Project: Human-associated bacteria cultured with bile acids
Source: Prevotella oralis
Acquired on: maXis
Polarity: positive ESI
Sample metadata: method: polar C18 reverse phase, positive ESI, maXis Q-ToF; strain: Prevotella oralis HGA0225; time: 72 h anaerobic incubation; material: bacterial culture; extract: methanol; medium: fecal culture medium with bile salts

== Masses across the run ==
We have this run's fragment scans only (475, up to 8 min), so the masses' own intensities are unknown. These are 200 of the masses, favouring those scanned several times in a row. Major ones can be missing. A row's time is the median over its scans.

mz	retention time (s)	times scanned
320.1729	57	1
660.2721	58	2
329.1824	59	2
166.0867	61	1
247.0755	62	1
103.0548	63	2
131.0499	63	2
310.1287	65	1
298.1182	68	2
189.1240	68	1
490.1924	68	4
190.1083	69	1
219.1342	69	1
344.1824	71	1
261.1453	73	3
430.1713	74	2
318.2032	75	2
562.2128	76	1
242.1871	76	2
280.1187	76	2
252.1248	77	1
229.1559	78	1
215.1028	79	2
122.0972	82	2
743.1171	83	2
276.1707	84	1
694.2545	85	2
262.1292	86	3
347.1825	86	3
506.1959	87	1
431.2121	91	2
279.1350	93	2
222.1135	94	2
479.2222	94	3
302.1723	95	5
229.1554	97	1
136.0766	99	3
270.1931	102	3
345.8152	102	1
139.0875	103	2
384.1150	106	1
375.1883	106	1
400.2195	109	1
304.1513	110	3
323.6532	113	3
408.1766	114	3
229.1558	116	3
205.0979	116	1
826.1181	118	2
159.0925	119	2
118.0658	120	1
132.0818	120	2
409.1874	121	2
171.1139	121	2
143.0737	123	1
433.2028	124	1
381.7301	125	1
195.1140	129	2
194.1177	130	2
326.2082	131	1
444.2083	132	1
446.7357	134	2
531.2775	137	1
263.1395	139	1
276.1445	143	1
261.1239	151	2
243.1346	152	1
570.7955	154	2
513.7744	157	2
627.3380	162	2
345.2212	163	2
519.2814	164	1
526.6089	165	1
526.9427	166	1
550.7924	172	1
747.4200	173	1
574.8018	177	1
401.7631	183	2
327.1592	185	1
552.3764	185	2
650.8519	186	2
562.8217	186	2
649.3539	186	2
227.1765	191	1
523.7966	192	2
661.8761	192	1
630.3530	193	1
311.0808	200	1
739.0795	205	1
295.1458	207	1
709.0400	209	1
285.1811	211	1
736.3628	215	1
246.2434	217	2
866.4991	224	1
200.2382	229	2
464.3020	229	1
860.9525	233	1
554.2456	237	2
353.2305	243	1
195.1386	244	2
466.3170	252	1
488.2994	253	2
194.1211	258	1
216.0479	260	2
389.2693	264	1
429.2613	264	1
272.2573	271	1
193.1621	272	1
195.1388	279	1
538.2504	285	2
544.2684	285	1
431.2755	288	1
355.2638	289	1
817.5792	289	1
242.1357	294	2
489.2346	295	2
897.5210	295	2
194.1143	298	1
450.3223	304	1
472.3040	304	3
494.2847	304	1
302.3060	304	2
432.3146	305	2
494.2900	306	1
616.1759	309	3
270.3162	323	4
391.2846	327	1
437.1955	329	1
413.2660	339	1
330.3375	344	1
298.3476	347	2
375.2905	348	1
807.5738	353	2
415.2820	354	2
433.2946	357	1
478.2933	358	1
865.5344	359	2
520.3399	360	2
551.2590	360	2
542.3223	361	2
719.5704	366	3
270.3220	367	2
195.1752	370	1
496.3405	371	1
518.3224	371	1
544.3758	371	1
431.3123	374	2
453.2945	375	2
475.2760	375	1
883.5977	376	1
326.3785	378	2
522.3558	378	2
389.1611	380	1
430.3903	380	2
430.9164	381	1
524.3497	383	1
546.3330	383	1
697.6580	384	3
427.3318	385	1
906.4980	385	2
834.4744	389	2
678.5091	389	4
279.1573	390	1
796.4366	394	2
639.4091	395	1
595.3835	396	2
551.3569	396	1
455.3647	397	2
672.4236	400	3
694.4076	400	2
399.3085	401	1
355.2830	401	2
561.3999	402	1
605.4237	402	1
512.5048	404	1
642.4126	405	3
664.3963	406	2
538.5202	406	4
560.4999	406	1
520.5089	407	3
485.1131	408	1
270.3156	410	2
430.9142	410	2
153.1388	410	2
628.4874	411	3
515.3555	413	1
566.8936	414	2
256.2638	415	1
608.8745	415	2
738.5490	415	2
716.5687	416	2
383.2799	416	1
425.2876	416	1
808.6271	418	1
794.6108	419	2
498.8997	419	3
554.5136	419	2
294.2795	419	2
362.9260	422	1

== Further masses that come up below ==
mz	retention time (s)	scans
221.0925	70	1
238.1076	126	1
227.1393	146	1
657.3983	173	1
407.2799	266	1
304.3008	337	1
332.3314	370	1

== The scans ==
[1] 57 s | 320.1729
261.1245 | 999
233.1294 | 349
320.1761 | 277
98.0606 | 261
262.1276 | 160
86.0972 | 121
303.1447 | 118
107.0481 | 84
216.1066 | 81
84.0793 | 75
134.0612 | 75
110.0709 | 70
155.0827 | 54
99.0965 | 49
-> Tentatively N=C(N)NCCCC1NC(=O)C(Cc2ccc(O)cc2)NC1=O or a related isomer (C15H21N5O3, [M+H]+). (p = 0.66).
Fragment ions:
- m/z 320.1761 C15H22N5O3+ (precursor)
- m/z 303.1447 C15H19N4O3+
- m/z 261.1245 C14H17N2O3+
- m/z 233.1294 C13H17N2O2+
- m/z 155.0827 C7H11N2O2+
- m/z 134.0612 C8H8NO+
- m/z 110.0709 C5H8N3+
- m/z 98.0606 C5H8NO+
- m/z 86.0972 C5H12N+

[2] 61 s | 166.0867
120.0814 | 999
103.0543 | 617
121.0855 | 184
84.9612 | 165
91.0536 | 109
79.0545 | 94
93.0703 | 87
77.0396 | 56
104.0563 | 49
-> [M+H]+ of C9H11NO2; probably Phenylalanine, NC(Cc1ccccc1)C(=O)O or a near isomer. (p = 0.71).
Structure candidates for C9H11NO2 [M+H]+, most likely first:
- Phenylalanine, NC(Cc1ccccc1)C(=O)O, p=45%
- none of these, p=55%
Fragment ions:
- m/z 120.0814 C8H10N+
- m/z 103.0543 C8H7+
- m/z 93.0703 C7H9+
- m/z 91.0536 C7H7+
- m/z 79.0545 C6H7+
- m/z 77.0396 C6H5+

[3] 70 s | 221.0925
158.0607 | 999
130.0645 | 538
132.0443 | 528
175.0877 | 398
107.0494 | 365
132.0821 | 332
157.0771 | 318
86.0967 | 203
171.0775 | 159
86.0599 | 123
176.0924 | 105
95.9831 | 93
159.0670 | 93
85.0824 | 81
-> [M+H]+ of C11H12N2O3; best candidate, uncertain: Oxindolylalanine, NC(CC1C(=O)Nc2ccccc21)C(=O)O. (p = 0.52).
Structure candidates for C11H12N2O3 [M+H]+, most likely first:
- Oxindolylalanine, NC(CC1C(=O)Nc2ccccc21)C(=O)O, p=52%
- none of these, p=48%
Fragment ions:
- m/z 175.0877 C10H11N2O+
- m/z 171.0775 C7H11N2O3+
- m/z 158.0607 C10H8NO+
- m/z 157.0771 C10H9N2+
- m/z 132.0821 C9H10N+
- m/z 132.0443 C8H6NO+
- m/z 130.0645 C9H8N+
- m/z 107.0494 C7H7O+
- m/z 86.0599 C4H8NO+

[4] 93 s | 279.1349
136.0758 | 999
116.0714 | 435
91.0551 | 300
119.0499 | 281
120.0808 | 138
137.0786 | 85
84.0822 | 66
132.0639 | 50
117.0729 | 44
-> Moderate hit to tyrosyl-proline, NC(Cc1ccc(O)cc1)C(=O)N1CCCC1C(=O)O; C14H18N2O4 as [M+H]+. The formula is firmer than the structure.
Fragment ions:
- m/z 136.0758 C8H10NO+
- m/z 120.0808 C8H10N+
- m/z 119.0499 C8H7O+
- m/z 116.0714 C5H10NO2+
- m/z 91.0551 C7H7+
- m/z 84.0822 C5H10N+

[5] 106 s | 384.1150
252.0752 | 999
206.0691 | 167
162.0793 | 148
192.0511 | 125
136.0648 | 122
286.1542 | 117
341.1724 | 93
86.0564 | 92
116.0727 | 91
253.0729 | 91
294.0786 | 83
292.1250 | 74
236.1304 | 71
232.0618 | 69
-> [M+H]+ of C14H17N5O8; best candidate, uncertain: S-N6-succinyladenosine, O=C(O)CC(Nc1ncnc2c1ncn2C1OC(CO)C(O)C1O)C(=O)O. (p = 0.53).
Structure candidates for C14H17N5O8 [M+H]+, most likely first:
- S-N6-succinyladenosine, O=C(O)CC(Nc1ncnc2c1ncn2C1OC(CO)C(O)C1O)C(=O)O, p=53%
- none of these, p=47%
Fragment ions:
- m/z 252.0752 C9H10N5O4+
- m/z 206.0691 C8H8N5O2+
- m/z 162.0793 C7H8N5+

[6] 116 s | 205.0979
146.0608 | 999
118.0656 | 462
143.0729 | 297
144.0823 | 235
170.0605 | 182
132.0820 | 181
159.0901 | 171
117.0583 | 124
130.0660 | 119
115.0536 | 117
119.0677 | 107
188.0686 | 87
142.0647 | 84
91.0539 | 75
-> Putatively Tryptophan (C11H12N2O2, [M+H]+): NC(Cc1c[nH]c2ccccc12)C(=O)O No standard was run, so an isomer is possible.
Fragment ions:
- m/z 170.0605 C11H8NO+
- m/z 146.0608 C9H8NO+
- m/z 144.0823 C10H10N+
- m/z 142.0647 C10H8N+
- m/z 132.0820 C9H10N+ (*Cc1c[nH]c2ccccc12)
- m/z 130.0660 C9H8N+ indolylmethyl (quinolinium)
- m/z 118.0656 C8H8N+ (*c1c[nH]c2ccccc12)
- m/z 115.0536 C9H7+
- m/z 91.0539 C7H7+

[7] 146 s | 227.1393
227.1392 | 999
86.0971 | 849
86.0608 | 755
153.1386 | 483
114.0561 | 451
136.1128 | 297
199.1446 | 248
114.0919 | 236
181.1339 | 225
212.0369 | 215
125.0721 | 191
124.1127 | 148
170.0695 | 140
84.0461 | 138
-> C11H18N2O3, [M+H]+: cyclo(L-Leu-L-4-Hyp) or an isomer (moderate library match). C1(=O)NC(CC(C)C)C(=O)N2CC(O)CC12.
Fragment ions:
- m/z 227.1392 C11H19N2O3+ (precursor)
- m/z 199.1446 C10H19N2O2+
- m/z 181.1339 C10H17N2O+
- m/z 153.1386 C9H17N2+
- m/z 136.1128 C9H14N+
- m/z 124.1127 C8H14N+
- m/z 114.0919 C6H12NO+
- m/z 114.0561 C5H8NO2+
- m/z 86.0971 C5H12N+
- m/z 86.0608 C4H8NO+

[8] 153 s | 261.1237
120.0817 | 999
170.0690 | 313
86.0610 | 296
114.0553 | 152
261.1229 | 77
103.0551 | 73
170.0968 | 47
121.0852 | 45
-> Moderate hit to cyclo(Phe-4-Hyp), O=C1NC(Cc2ccccc2)C(=O)N2CC(O)CC12; C14H16N2O3 as [M+H]+. The formula is firmer than the structure. The spectrum does not separate it from cyclo(-L-Phe-D-6-Hyp) (O=C1C(Cc2ccccc2)NC(=O)C2(O)CCCN12).
Fragment ions:
- m/z 261.1229 C14H17N2O3+ (precursor)
- m/z 120.0817 C8H10N+
- m/z 114.0553 C5H8NO2+
- m/z 103.0551 C8H7+

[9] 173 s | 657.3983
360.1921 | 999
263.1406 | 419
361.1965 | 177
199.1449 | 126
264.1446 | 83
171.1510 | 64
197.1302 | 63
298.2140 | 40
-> [M+H]+ of C34H52N6O7; probably CC(C)C(N)C(=O)NC(C(=O)NC(C(=O)N1CCCC1C(=O)N1CCCC1C(=O)NC(Cc1ccccc1)C(=O)O)C(C)C)C(C)C or a near isomer. (p = 0.72).
Fragment ions:
- m/z 298.2140 C15H28N3O3+
- m/z 263.1406 C14H19N2O3+
- m/z 199.1449 C10H19N2O2+
- m/z 197.1302 C10H17N2O2+
- m/z 171.1510 C9H19N2O+

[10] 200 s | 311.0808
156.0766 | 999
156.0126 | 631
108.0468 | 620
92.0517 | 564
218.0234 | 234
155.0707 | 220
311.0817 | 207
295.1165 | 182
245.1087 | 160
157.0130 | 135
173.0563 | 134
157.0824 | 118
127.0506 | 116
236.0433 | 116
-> Formula C12H14N4O4S, ion [M+H]+. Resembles Sulfadimethoxine (COc1cc(NS(=O)(=O)c2ccc(N)cc2)nc(OC)n1) but not peak for peak; possibly an isomer. Could also be Sulfadoxine (COc1ncnc(NS(=O)(=O)c2ccc(N)cc2)c1OC).
Fragment ions:
- m/z 311.0817 C12H15N4O4S+ (precursor)
- m/z 218.0234 C6H8N3O4S+
- m/z 173.0563 C6H9N2O4+
- m/z 156.0766 C6H10N3O2+
- m/z 156.0126 C6H6NO2S+
- m/z 155.0707 C8H11O3+
- m/z 127.0506 C5H7N2O2+

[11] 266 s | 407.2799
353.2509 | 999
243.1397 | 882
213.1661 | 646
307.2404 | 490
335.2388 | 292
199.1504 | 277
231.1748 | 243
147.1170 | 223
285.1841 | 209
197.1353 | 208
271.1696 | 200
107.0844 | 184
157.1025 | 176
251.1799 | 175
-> [M+H]+ of C24H38O5. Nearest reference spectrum 3-alpha-7-beta-12-keto, CC(CCC(=O)O)C1CCC2C3C(O)CC4CC(O)CCC4(C)C3CC(=O)C12C; the fit is partial, so an isomer is as likely.
Fragment ions:
- m/z 353.2509 C24H33O2+
- m/z 335.2388 C24H31O+
- m/z 231.1748 C16H23O+
- m/z 213.1661 C16H21+
- m/z 199.1504 C15H19+
- m/z 197.1353 C15H17+
- m/z 157.1025 C12H13+
- m/z 147.1170 C11H15+

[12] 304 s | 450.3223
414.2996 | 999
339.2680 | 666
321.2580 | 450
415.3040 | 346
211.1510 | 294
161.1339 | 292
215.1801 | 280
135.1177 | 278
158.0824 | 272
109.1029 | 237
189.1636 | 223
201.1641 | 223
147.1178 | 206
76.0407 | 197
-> [M+H]+ of C26H43NO5. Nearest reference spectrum glycodeoxycholic acid, CC(CCC(=O)NCC(=O)O)C1CCC2C3CCC4CC(O)CCC4(C)C3CC(O)C12C; the fit is partial, so an isomer is as likely. The isomer Glycoursodeoxycholic acid (CC(CCC(=O)NCC(=O)O)C1CCC2C3C(O)CC4CC(O)CCC4(C)C3CCC12C) fits about as well.
Fragment ions:
- m/z 414.2996 C26H40NO3+
- m/z 339.2680 C24H35O+
- m/z 321.2580 C24H33+
- m/z 215.1801 C16H23+
- m/z 211.1510 C16H19+
- m/z 201.1641 C15H21+
- m/z 189.1636 C14H21+
- m/z 161.1339 C12H17+
- m/z 158.0824 C7H12NO3+
- m/z 147.1178 C11H15+
- m/z 135.1177 C10H15+
- m/z 109.1029 C8H13+

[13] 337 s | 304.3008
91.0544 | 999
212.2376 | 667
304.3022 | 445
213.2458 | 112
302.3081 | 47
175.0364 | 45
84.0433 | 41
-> [M]+ of C21H38N; probably Benzododecinium, CCCCCCCCCCCC[N+](C)(C)Cc1ccccc1 or a near isomer. A better scan would help confirm this. (p = 0.87).
Fragment ions:
- m/z 304.3022 C21H38N+ (precursor)
- m/z 212.2376 C14H30N+
- m/z 91.0544 C7H7+

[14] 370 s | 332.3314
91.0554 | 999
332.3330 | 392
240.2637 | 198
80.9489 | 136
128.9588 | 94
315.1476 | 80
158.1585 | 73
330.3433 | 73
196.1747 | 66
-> Tentatively Benzyl-dimethyl-tetradecylammonium, CCCCCCCCCCCCCC[N+](C)(C)Cc1ccccc1 or a related isomer (C23H42N, [M]+). A better scan would help confirm this. (p = 0.52).
Fragment ions:
- m/z 332.3330 C23H42N+ (precursor)
- m/z 91.0554 C7H7+

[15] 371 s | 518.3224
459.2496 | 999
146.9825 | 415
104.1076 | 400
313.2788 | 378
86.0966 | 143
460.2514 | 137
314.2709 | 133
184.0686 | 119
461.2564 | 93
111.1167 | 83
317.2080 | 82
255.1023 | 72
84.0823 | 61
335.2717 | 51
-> [M+Na]+ of LPC 16:0, C24H50NO7P. (p = 0.92).
Fragment ions:
- m/z 459.2496 C21H41NaO7P+
- m/z 314.2709 C18H36NO3+
- m/z 146.9825 C2H5NaO4P+
- m/z 111.1167 C8H15+
- m/z 104.1076 C5H14NO+
- m/z 86.0966 C5H12N+
- m/z 84.0823 C5H10N+

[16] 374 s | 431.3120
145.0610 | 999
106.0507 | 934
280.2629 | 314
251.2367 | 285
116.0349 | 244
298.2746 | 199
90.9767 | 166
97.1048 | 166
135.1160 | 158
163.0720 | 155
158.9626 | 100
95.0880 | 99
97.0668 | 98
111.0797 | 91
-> Tentatively N-3-hydroxy-13-methyl-hexadecanoyl glycyl-serine, CC(C)CCCCCCCCCCCC(O)CC(=O)NCC(=O)NC(CO)C(=O)O or a related isomer (C22H42N2O6, [M+H]+). (p = 0.61). Class: Carboxylic acids and derivatives.
Fragment ions:
- m/z 298.2746 C18H36NO2+
- m/z 280.2629 C18H34NO+
- m/z 251.2367 C17H31O+
- m/z 163.0720 C5H11N2O4+
- m/z 145.0610 C5H9N2O3+
- m/z 116.0349 C4H6NO3+
- m/z 111.0797 C7H11O+
- m/z 106.0507 C3H8NO3+
- m/z 97.0668 C6H9O+

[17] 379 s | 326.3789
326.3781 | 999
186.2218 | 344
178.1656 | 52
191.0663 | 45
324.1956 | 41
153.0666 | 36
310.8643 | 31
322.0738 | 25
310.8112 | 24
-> Tentatively Didecyl-dimethylammonium, CCCCCCCCCC[N+](C)(C)CCCCCCCCCC or a related isomer (C22H48N, [M]+). (p = 0.62).
Fragment ions:
- m/z 326.3781 C22H48N+ (precursor)
- m/z 186.2218 C12H28N+

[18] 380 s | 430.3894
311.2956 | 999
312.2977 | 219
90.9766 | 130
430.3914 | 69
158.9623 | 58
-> Tentatively bis(2-hydroxyethyl)-methyl-(2-octadecanoyloxyethyl)azanium, CCCCCCCCCCCCCCCCCC(=O)OCC[N+](C)(CCO)CCO or a related isomer (C25H52NO4, [M]+). (p = 0.59).
Fragment ions:
- m/z 430.3914 C25H52NO4+ (precursor)
- m/z 311.2956 C20H39O2+

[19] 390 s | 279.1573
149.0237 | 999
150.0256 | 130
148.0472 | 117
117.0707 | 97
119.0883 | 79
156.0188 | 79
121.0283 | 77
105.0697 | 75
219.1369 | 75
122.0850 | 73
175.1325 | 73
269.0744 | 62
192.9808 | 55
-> Tentatively Dibutyl phthalate, CCCCOC(=O)c1ccccc1C(=O)OCCCC or a related isomer (C16H22O4, [M+H]+). (p = 0.56). Class: Benzene and substituted derivatives.
Structure candidates for C16H22O4 [M+H]+, most likely first:
- Dibutyl phthalate, CCCCOC(=O)c1ccccc1C(=O)OCCCC, p=21%
- Diisobutyl phthalate, CC(C)COC(=O)c1ccccc1C(=O)OCC(C)C, p=5%
- 2-O-butan-2-yl 1-O-butyl benzene-1,2-dicarboxylate, CCCCOC(=O)c1ccccc1C(=O)OC(C)CC, p=4%
- none of these, p=70%
Fragment ions:
- m/z 175.1325 C9H19O3+
- m/z 149.0237 C8H5O3+
- m/z 121.0283 C7H5O2+
- m/z 117.0707 C9H9+
- m/z 105.0697 C8H9+

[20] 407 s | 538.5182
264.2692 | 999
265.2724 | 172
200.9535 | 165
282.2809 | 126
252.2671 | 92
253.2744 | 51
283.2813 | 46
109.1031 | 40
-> ceramide; Cer 18:1;O2/16:0; C34H67NO3; [M+H]+. Double-bond positions are not determined.
Fragment ions:
- m/z 282.2809 C18H36NO+
- m/z 264.2692 C18H34N+
- m/z 109.1031 C8H13+

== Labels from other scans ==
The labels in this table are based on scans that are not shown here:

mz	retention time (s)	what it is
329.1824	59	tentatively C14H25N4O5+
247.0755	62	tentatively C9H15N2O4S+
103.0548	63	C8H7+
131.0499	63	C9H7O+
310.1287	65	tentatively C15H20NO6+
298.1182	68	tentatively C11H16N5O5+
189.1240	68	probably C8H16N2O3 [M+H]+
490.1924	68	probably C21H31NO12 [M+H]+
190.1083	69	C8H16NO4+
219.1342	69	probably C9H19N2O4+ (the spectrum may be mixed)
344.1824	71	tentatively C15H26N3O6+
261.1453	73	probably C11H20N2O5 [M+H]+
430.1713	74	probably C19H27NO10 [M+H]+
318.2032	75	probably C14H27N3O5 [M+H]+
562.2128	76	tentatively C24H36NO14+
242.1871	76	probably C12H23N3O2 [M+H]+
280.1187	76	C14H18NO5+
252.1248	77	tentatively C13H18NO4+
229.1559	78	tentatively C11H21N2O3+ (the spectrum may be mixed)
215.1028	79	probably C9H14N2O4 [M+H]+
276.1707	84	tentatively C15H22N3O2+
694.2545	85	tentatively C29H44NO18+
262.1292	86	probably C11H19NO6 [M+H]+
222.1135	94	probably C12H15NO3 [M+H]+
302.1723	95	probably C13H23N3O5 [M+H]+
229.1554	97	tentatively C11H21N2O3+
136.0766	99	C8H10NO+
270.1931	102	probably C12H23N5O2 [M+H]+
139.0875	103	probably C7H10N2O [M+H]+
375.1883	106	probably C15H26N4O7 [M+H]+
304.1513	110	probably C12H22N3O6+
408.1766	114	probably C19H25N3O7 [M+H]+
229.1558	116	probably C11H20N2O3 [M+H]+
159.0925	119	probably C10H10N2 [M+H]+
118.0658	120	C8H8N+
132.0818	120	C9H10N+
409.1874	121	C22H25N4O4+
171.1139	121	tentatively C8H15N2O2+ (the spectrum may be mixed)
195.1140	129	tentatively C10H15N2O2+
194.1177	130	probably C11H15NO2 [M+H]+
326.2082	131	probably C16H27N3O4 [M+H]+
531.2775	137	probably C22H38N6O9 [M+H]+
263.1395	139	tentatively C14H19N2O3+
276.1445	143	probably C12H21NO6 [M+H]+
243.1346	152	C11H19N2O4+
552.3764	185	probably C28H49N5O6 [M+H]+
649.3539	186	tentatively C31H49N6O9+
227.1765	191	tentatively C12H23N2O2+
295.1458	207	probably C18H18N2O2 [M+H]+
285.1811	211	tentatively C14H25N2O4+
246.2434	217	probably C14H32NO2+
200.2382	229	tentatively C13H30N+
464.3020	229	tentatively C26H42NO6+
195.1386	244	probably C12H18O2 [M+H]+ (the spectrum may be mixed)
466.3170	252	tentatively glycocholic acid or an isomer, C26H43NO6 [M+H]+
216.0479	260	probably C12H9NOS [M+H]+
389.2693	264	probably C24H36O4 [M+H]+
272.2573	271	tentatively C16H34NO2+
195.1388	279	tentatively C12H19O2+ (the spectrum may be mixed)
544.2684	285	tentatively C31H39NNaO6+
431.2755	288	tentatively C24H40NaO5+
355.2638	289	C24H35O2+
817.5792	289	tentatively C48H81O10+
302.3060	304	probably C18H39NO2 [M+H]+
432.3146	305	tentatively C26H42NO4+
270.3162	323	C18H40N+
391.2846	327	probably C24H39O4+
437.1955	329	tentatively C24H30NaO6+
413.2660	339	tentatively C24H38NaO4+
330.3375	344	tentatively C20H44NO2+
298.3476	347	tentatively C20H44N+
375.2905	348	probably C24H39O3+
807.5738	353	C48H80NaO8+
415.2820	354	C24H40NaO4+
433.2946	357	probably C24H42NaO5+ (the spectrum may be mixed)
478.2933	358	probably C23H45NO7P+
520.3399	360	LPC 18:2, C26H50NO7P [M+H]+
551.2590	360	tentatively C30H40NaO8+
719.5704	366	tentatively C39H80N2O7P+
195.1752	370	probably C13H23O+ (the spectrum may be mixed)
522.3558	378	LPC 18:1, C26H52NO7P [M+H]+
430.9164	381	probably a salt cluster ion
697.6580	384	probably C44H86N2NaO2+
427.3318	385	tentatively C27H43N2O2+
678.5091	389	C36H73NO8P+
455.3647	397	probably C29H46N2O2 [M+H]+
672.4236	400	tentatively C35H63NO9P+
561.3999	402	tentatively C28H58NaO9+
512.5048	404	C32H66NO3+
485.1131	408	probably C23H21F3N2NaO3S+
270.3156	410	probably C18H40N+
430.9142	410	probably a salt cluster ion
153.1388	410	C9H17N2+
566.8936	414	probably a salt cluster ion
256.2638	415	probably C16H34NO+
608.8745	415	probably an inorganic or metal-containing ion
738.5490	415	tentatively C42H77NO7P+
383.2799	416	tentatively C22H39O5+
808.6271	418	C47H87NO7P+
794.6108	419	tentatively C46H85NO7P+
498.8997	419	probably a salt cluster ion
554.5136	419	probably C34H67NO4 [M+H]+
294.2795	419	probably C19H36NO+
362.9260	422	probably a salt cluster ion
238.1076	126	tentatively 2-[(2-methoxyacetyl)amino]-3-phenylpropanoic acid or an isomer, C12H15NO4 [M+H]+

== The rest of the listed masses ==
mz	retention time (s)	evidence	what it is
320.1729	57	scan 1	tentatively N=C(N)NCCCC1NC(=O)C(Cc2ccc(O)cc2)NC1=O or an isomer, C15H21N5O3 [M+H]+
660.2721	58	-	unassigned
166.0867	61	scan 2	likely Phenylalanine or an isomer, C9H11NO2 [M+H]+
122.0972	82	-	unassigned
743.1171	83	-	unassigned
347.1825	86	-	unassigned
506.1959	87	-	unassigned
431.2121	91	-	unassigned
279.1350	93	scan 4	tentatively tyrosyl-proline or an isomer, C14H18N2O4 [M+H]+
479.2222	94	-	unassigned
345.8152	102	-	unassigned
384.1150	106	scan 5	tentatively S-N6-succinyladenosine, C14H17N5O8 [M+H]+
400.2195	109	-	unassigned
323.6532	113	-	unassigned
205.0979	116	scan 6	putatively Tryptophan, C11H12N2O2 [M+H]+
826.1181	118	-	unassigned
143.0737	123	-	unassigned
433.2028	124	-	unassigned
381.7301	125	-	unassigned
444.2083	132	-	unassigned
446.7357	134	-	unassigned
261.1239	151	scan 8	tentatively cyclo(Phe-4-Hyp) or an isomer, C14H16N2O3 [M+H]+
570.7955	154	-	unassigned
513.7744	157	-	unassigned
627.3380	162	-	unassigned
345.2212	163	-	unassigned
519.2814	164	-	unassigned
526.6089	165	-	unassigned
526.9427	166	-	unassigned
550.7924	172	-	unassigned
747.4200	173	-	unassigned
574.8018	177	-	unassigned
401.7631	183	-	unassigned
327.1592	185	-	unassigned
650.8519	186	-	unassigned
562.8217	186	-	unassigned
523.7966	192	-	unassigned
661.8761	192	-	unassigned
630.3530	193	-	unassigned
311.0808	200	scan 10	tentatively Sulfadimethoxine or an isomer, C12H14N4O4S [M+H]+, often an added standard
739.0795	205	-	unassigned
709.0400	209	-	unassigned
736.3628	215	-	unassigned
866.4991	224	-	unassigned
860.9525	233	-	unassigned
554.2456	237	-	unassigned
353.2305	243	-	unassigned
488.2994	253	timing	probably [M+Na]+ of the molecule that gives 466.3170 (tentatively glycocholic acid or an isomer)
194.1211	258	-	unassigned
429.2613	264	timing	probably [M+Na]+ of the molecule that gives 407.2799 (tentatively 3-alpha-7-beta-12-keto or an isomer)
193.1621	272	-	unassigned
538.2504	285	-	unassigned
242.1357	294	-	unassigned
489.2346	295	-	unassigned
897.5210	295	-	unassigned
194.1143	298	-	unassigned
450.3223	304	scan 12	tentatively glycodeoxycholic acid or an isomer, C26H43NO5 [M+H]+
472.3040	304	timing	probably [M+Na]+ of the molecule that gives 450.3223 (tentatively glycodeoxycholic acid or an isomer)
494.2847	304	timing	probably [M+2Na-H]+ of the molecule that gives 450.3223 (tentatively glycodeoxycholic acid or an isomer)
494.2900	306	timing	probably [M+2Na-H]+ of the molecule that gives 450.3223 (tentatively glycodeoxycholic acid or an isomer)
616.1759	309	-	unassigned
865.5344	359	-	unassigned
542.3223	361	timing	probably [M+Na]+ of the molecule that gives 520.3399 (LPC 18:2)
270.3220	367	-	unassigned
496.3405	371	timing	probably [M+H]+ of the molecule that gives 518.3224 (LPC 16:0)
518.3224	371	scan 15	LPC 16:0, C24H50NO7P [M+Na]+
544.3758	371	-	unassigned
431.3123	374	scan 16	tentatively N-3-hydroxy-13-methyl-hexadecanoyl glycyl-serine or an isomer, C22H42N2O6 [M+H]+
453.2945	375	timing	probably [M+Na]+ of the molecule that gives 431.3123 (C22H42N2O6)
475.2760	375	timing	probably [M+2Na-H]+ of the molecule that gives 431.3123 (C22H42N2O6)
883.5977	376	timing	probably [2M+Na]+ of the molecule that gives 431.3123 (C22H42N2O6)
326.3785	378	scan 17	tentatively Didecyl-dimethylammonium or an isomer, C22H48N [M]+, usually a lab contaminant
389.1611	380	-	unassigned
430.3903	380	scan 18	tentatively bis(2-hydroxyethyl)-methyl-(2-octadecanoyloxyethyl)azanium or an isomer, C25H52NO4 [M]+, usually a lab contaminant
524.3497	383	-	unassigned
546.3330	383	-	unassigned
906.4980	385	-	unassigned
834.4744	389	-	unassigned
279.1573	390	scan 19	tentatively Dibutyl phthalate or an isomer, C16H22O4 [M+H]+, usually a lab contaminant
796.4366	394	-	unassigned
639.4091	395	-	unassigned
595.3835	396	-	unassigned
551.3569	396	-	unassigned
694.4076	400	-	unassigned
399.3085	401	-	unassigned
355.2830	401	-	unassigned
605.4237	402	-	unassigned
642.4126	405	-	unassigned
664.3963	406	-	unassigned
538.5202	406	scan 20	Cer 18:1;O2/16:0, C34H67NO3 [M+H]+
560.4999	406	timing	probably [M+Na]+ of the molecule that gives 538.5202 (Cer 18:1;O2/16:0)
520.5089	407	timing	probably [M+H-H2O]+ of the molecule that gives 538.5202 (Cer 18:1;O2/16:0)
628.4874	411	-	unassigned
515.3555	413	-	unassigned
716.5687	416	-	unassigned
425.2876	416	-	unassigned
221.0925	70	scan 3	tentatively Oxindolylalanine, C11H12N2O3 [M+H]+
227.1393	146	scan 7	tentatively cyclo(L-Leu-L-4-Hyp) or an isomer, C11H18N2O3 [M+H]+
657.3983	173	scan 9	likely CC(C)C(N)C(=O)NC(C(=O)NC(C(=O)N1CCCC1C(=O)N1CCCC1C(=O)NC(Cc1ccccc1)C(=O)O)C(C)C)C(C)C or an isomer, C34H52N6O7 [M+H]+
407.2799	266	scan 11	tentatively 3-alpha-7-beta-12-keto or an isomer, C24H38O5 [M+H]+
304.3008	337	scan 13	likely Benzododecinium or an isomer, C21H38N [M]+, usually a lab contaminant
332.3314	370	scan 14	tentatively Benzyl-dimethyl-tetradecylammonium or an isomer, C23H42N [M]+, usually a lab contaminant

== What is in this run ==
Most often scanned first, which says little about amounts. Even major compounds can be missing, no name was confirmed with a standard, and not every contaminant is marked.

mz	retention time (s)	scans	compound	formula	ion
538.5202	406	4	Cer 18:1;O2/16:0	C34H67NO3	[M+H]+
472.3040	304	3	tentatively glycodeoxycholic acid or an isomer	C26H43NO5	probably [M+Na]+
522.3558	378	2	LPC 18:1	C26H52NO7P	[M+H]+
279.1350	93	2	tentatively tyrosyl-proline or an isomer	C14H18N2O4	[M+H]+
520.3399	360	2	LPC 18:2	C26H50NO7P	[M+H]+
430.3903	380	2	tentatively bis(2-hydroxyethyl)-methyl-(2-octadecanoyloxyethyl)azanium or an isomer, usually a lab contaminant	C25H52NO4	[M]+
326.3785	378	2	tentatively Didecyl-dimethylammonium or an isomer, usually a lab contaminant	C22H48N	[M]+
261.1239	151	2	tentatively cyclo(Phe-4-Hyp) or an isomer	C14H16N2O3	[M+H]+
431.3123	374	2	tentatively N-3-hydroxy-13-methyl-hexadecanoyl glycyl-serine or an isomer	C22H42N2O6	[M+H]+
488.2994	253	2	tentatively glycocholic acid or an isomer	C26H43NO6	probably [M+Na]+
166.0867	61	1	likely Phenylalanine or an isomer	C9H11NO2	[M+H]+
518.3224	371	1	LPC 16:0	C24H50NO7P	[M+Na]+
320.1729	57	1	tentatively N=C(N)NCCCC1NC(=O)C(Cc2ccc(O)cc2)NC1=O or an isomer	C15H21N5O3	[M+H]+
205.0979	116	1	putatively Tryptophan	C11H12N2O2	[M+H]+
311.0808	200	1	tentatively Sulfadimethoxine or an isomer, often an added standard	C12H14N4O4S	[M+H]+
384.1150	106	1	tentatively S-N6-succinyladenosine	C14H17N5O8	[M+H]+
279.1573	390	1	tentatively Dibutyl phthalate or an isomer, usually a lab contaminant	C16H22O4	[M+H]+
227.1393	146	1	tentatively cyclo(L-Leu-L-4-Hyp) or an isomer	C11H18N2O3	[M+H]+
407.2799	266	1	tentatively 3-alpha-7-beta-12-keto or an isomer	C24H38O5	[M+H]+
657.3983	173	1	likely CC(C)C(N)C(=O)NC(C(=O)NC(C(=O)N1CCCC1C(=O)N1CCCC1C(=O)NC(Cc1ccccc1)C(=O)O)C(C)C)C(C)C or an isomer	C34H52N6O7	[M+H]+
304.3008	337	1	likely Benzododecinium or an isomer, usually a lab contaminant	C21H38N	[M]+
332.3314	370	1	tentatively Benzyl-dimethyl-tetradecylammonium or an isomer, usually a lab contaminant	C23H42N	[M]+
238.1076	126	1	tentatively 2-[(2-methoxyacetyl)amino]-3-phenylpropanoic acid or an isomer	C12H15NO4	[M+H]+
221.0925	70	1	tentatively Oxindolylalanine	C11H12N2O3	[M+H]+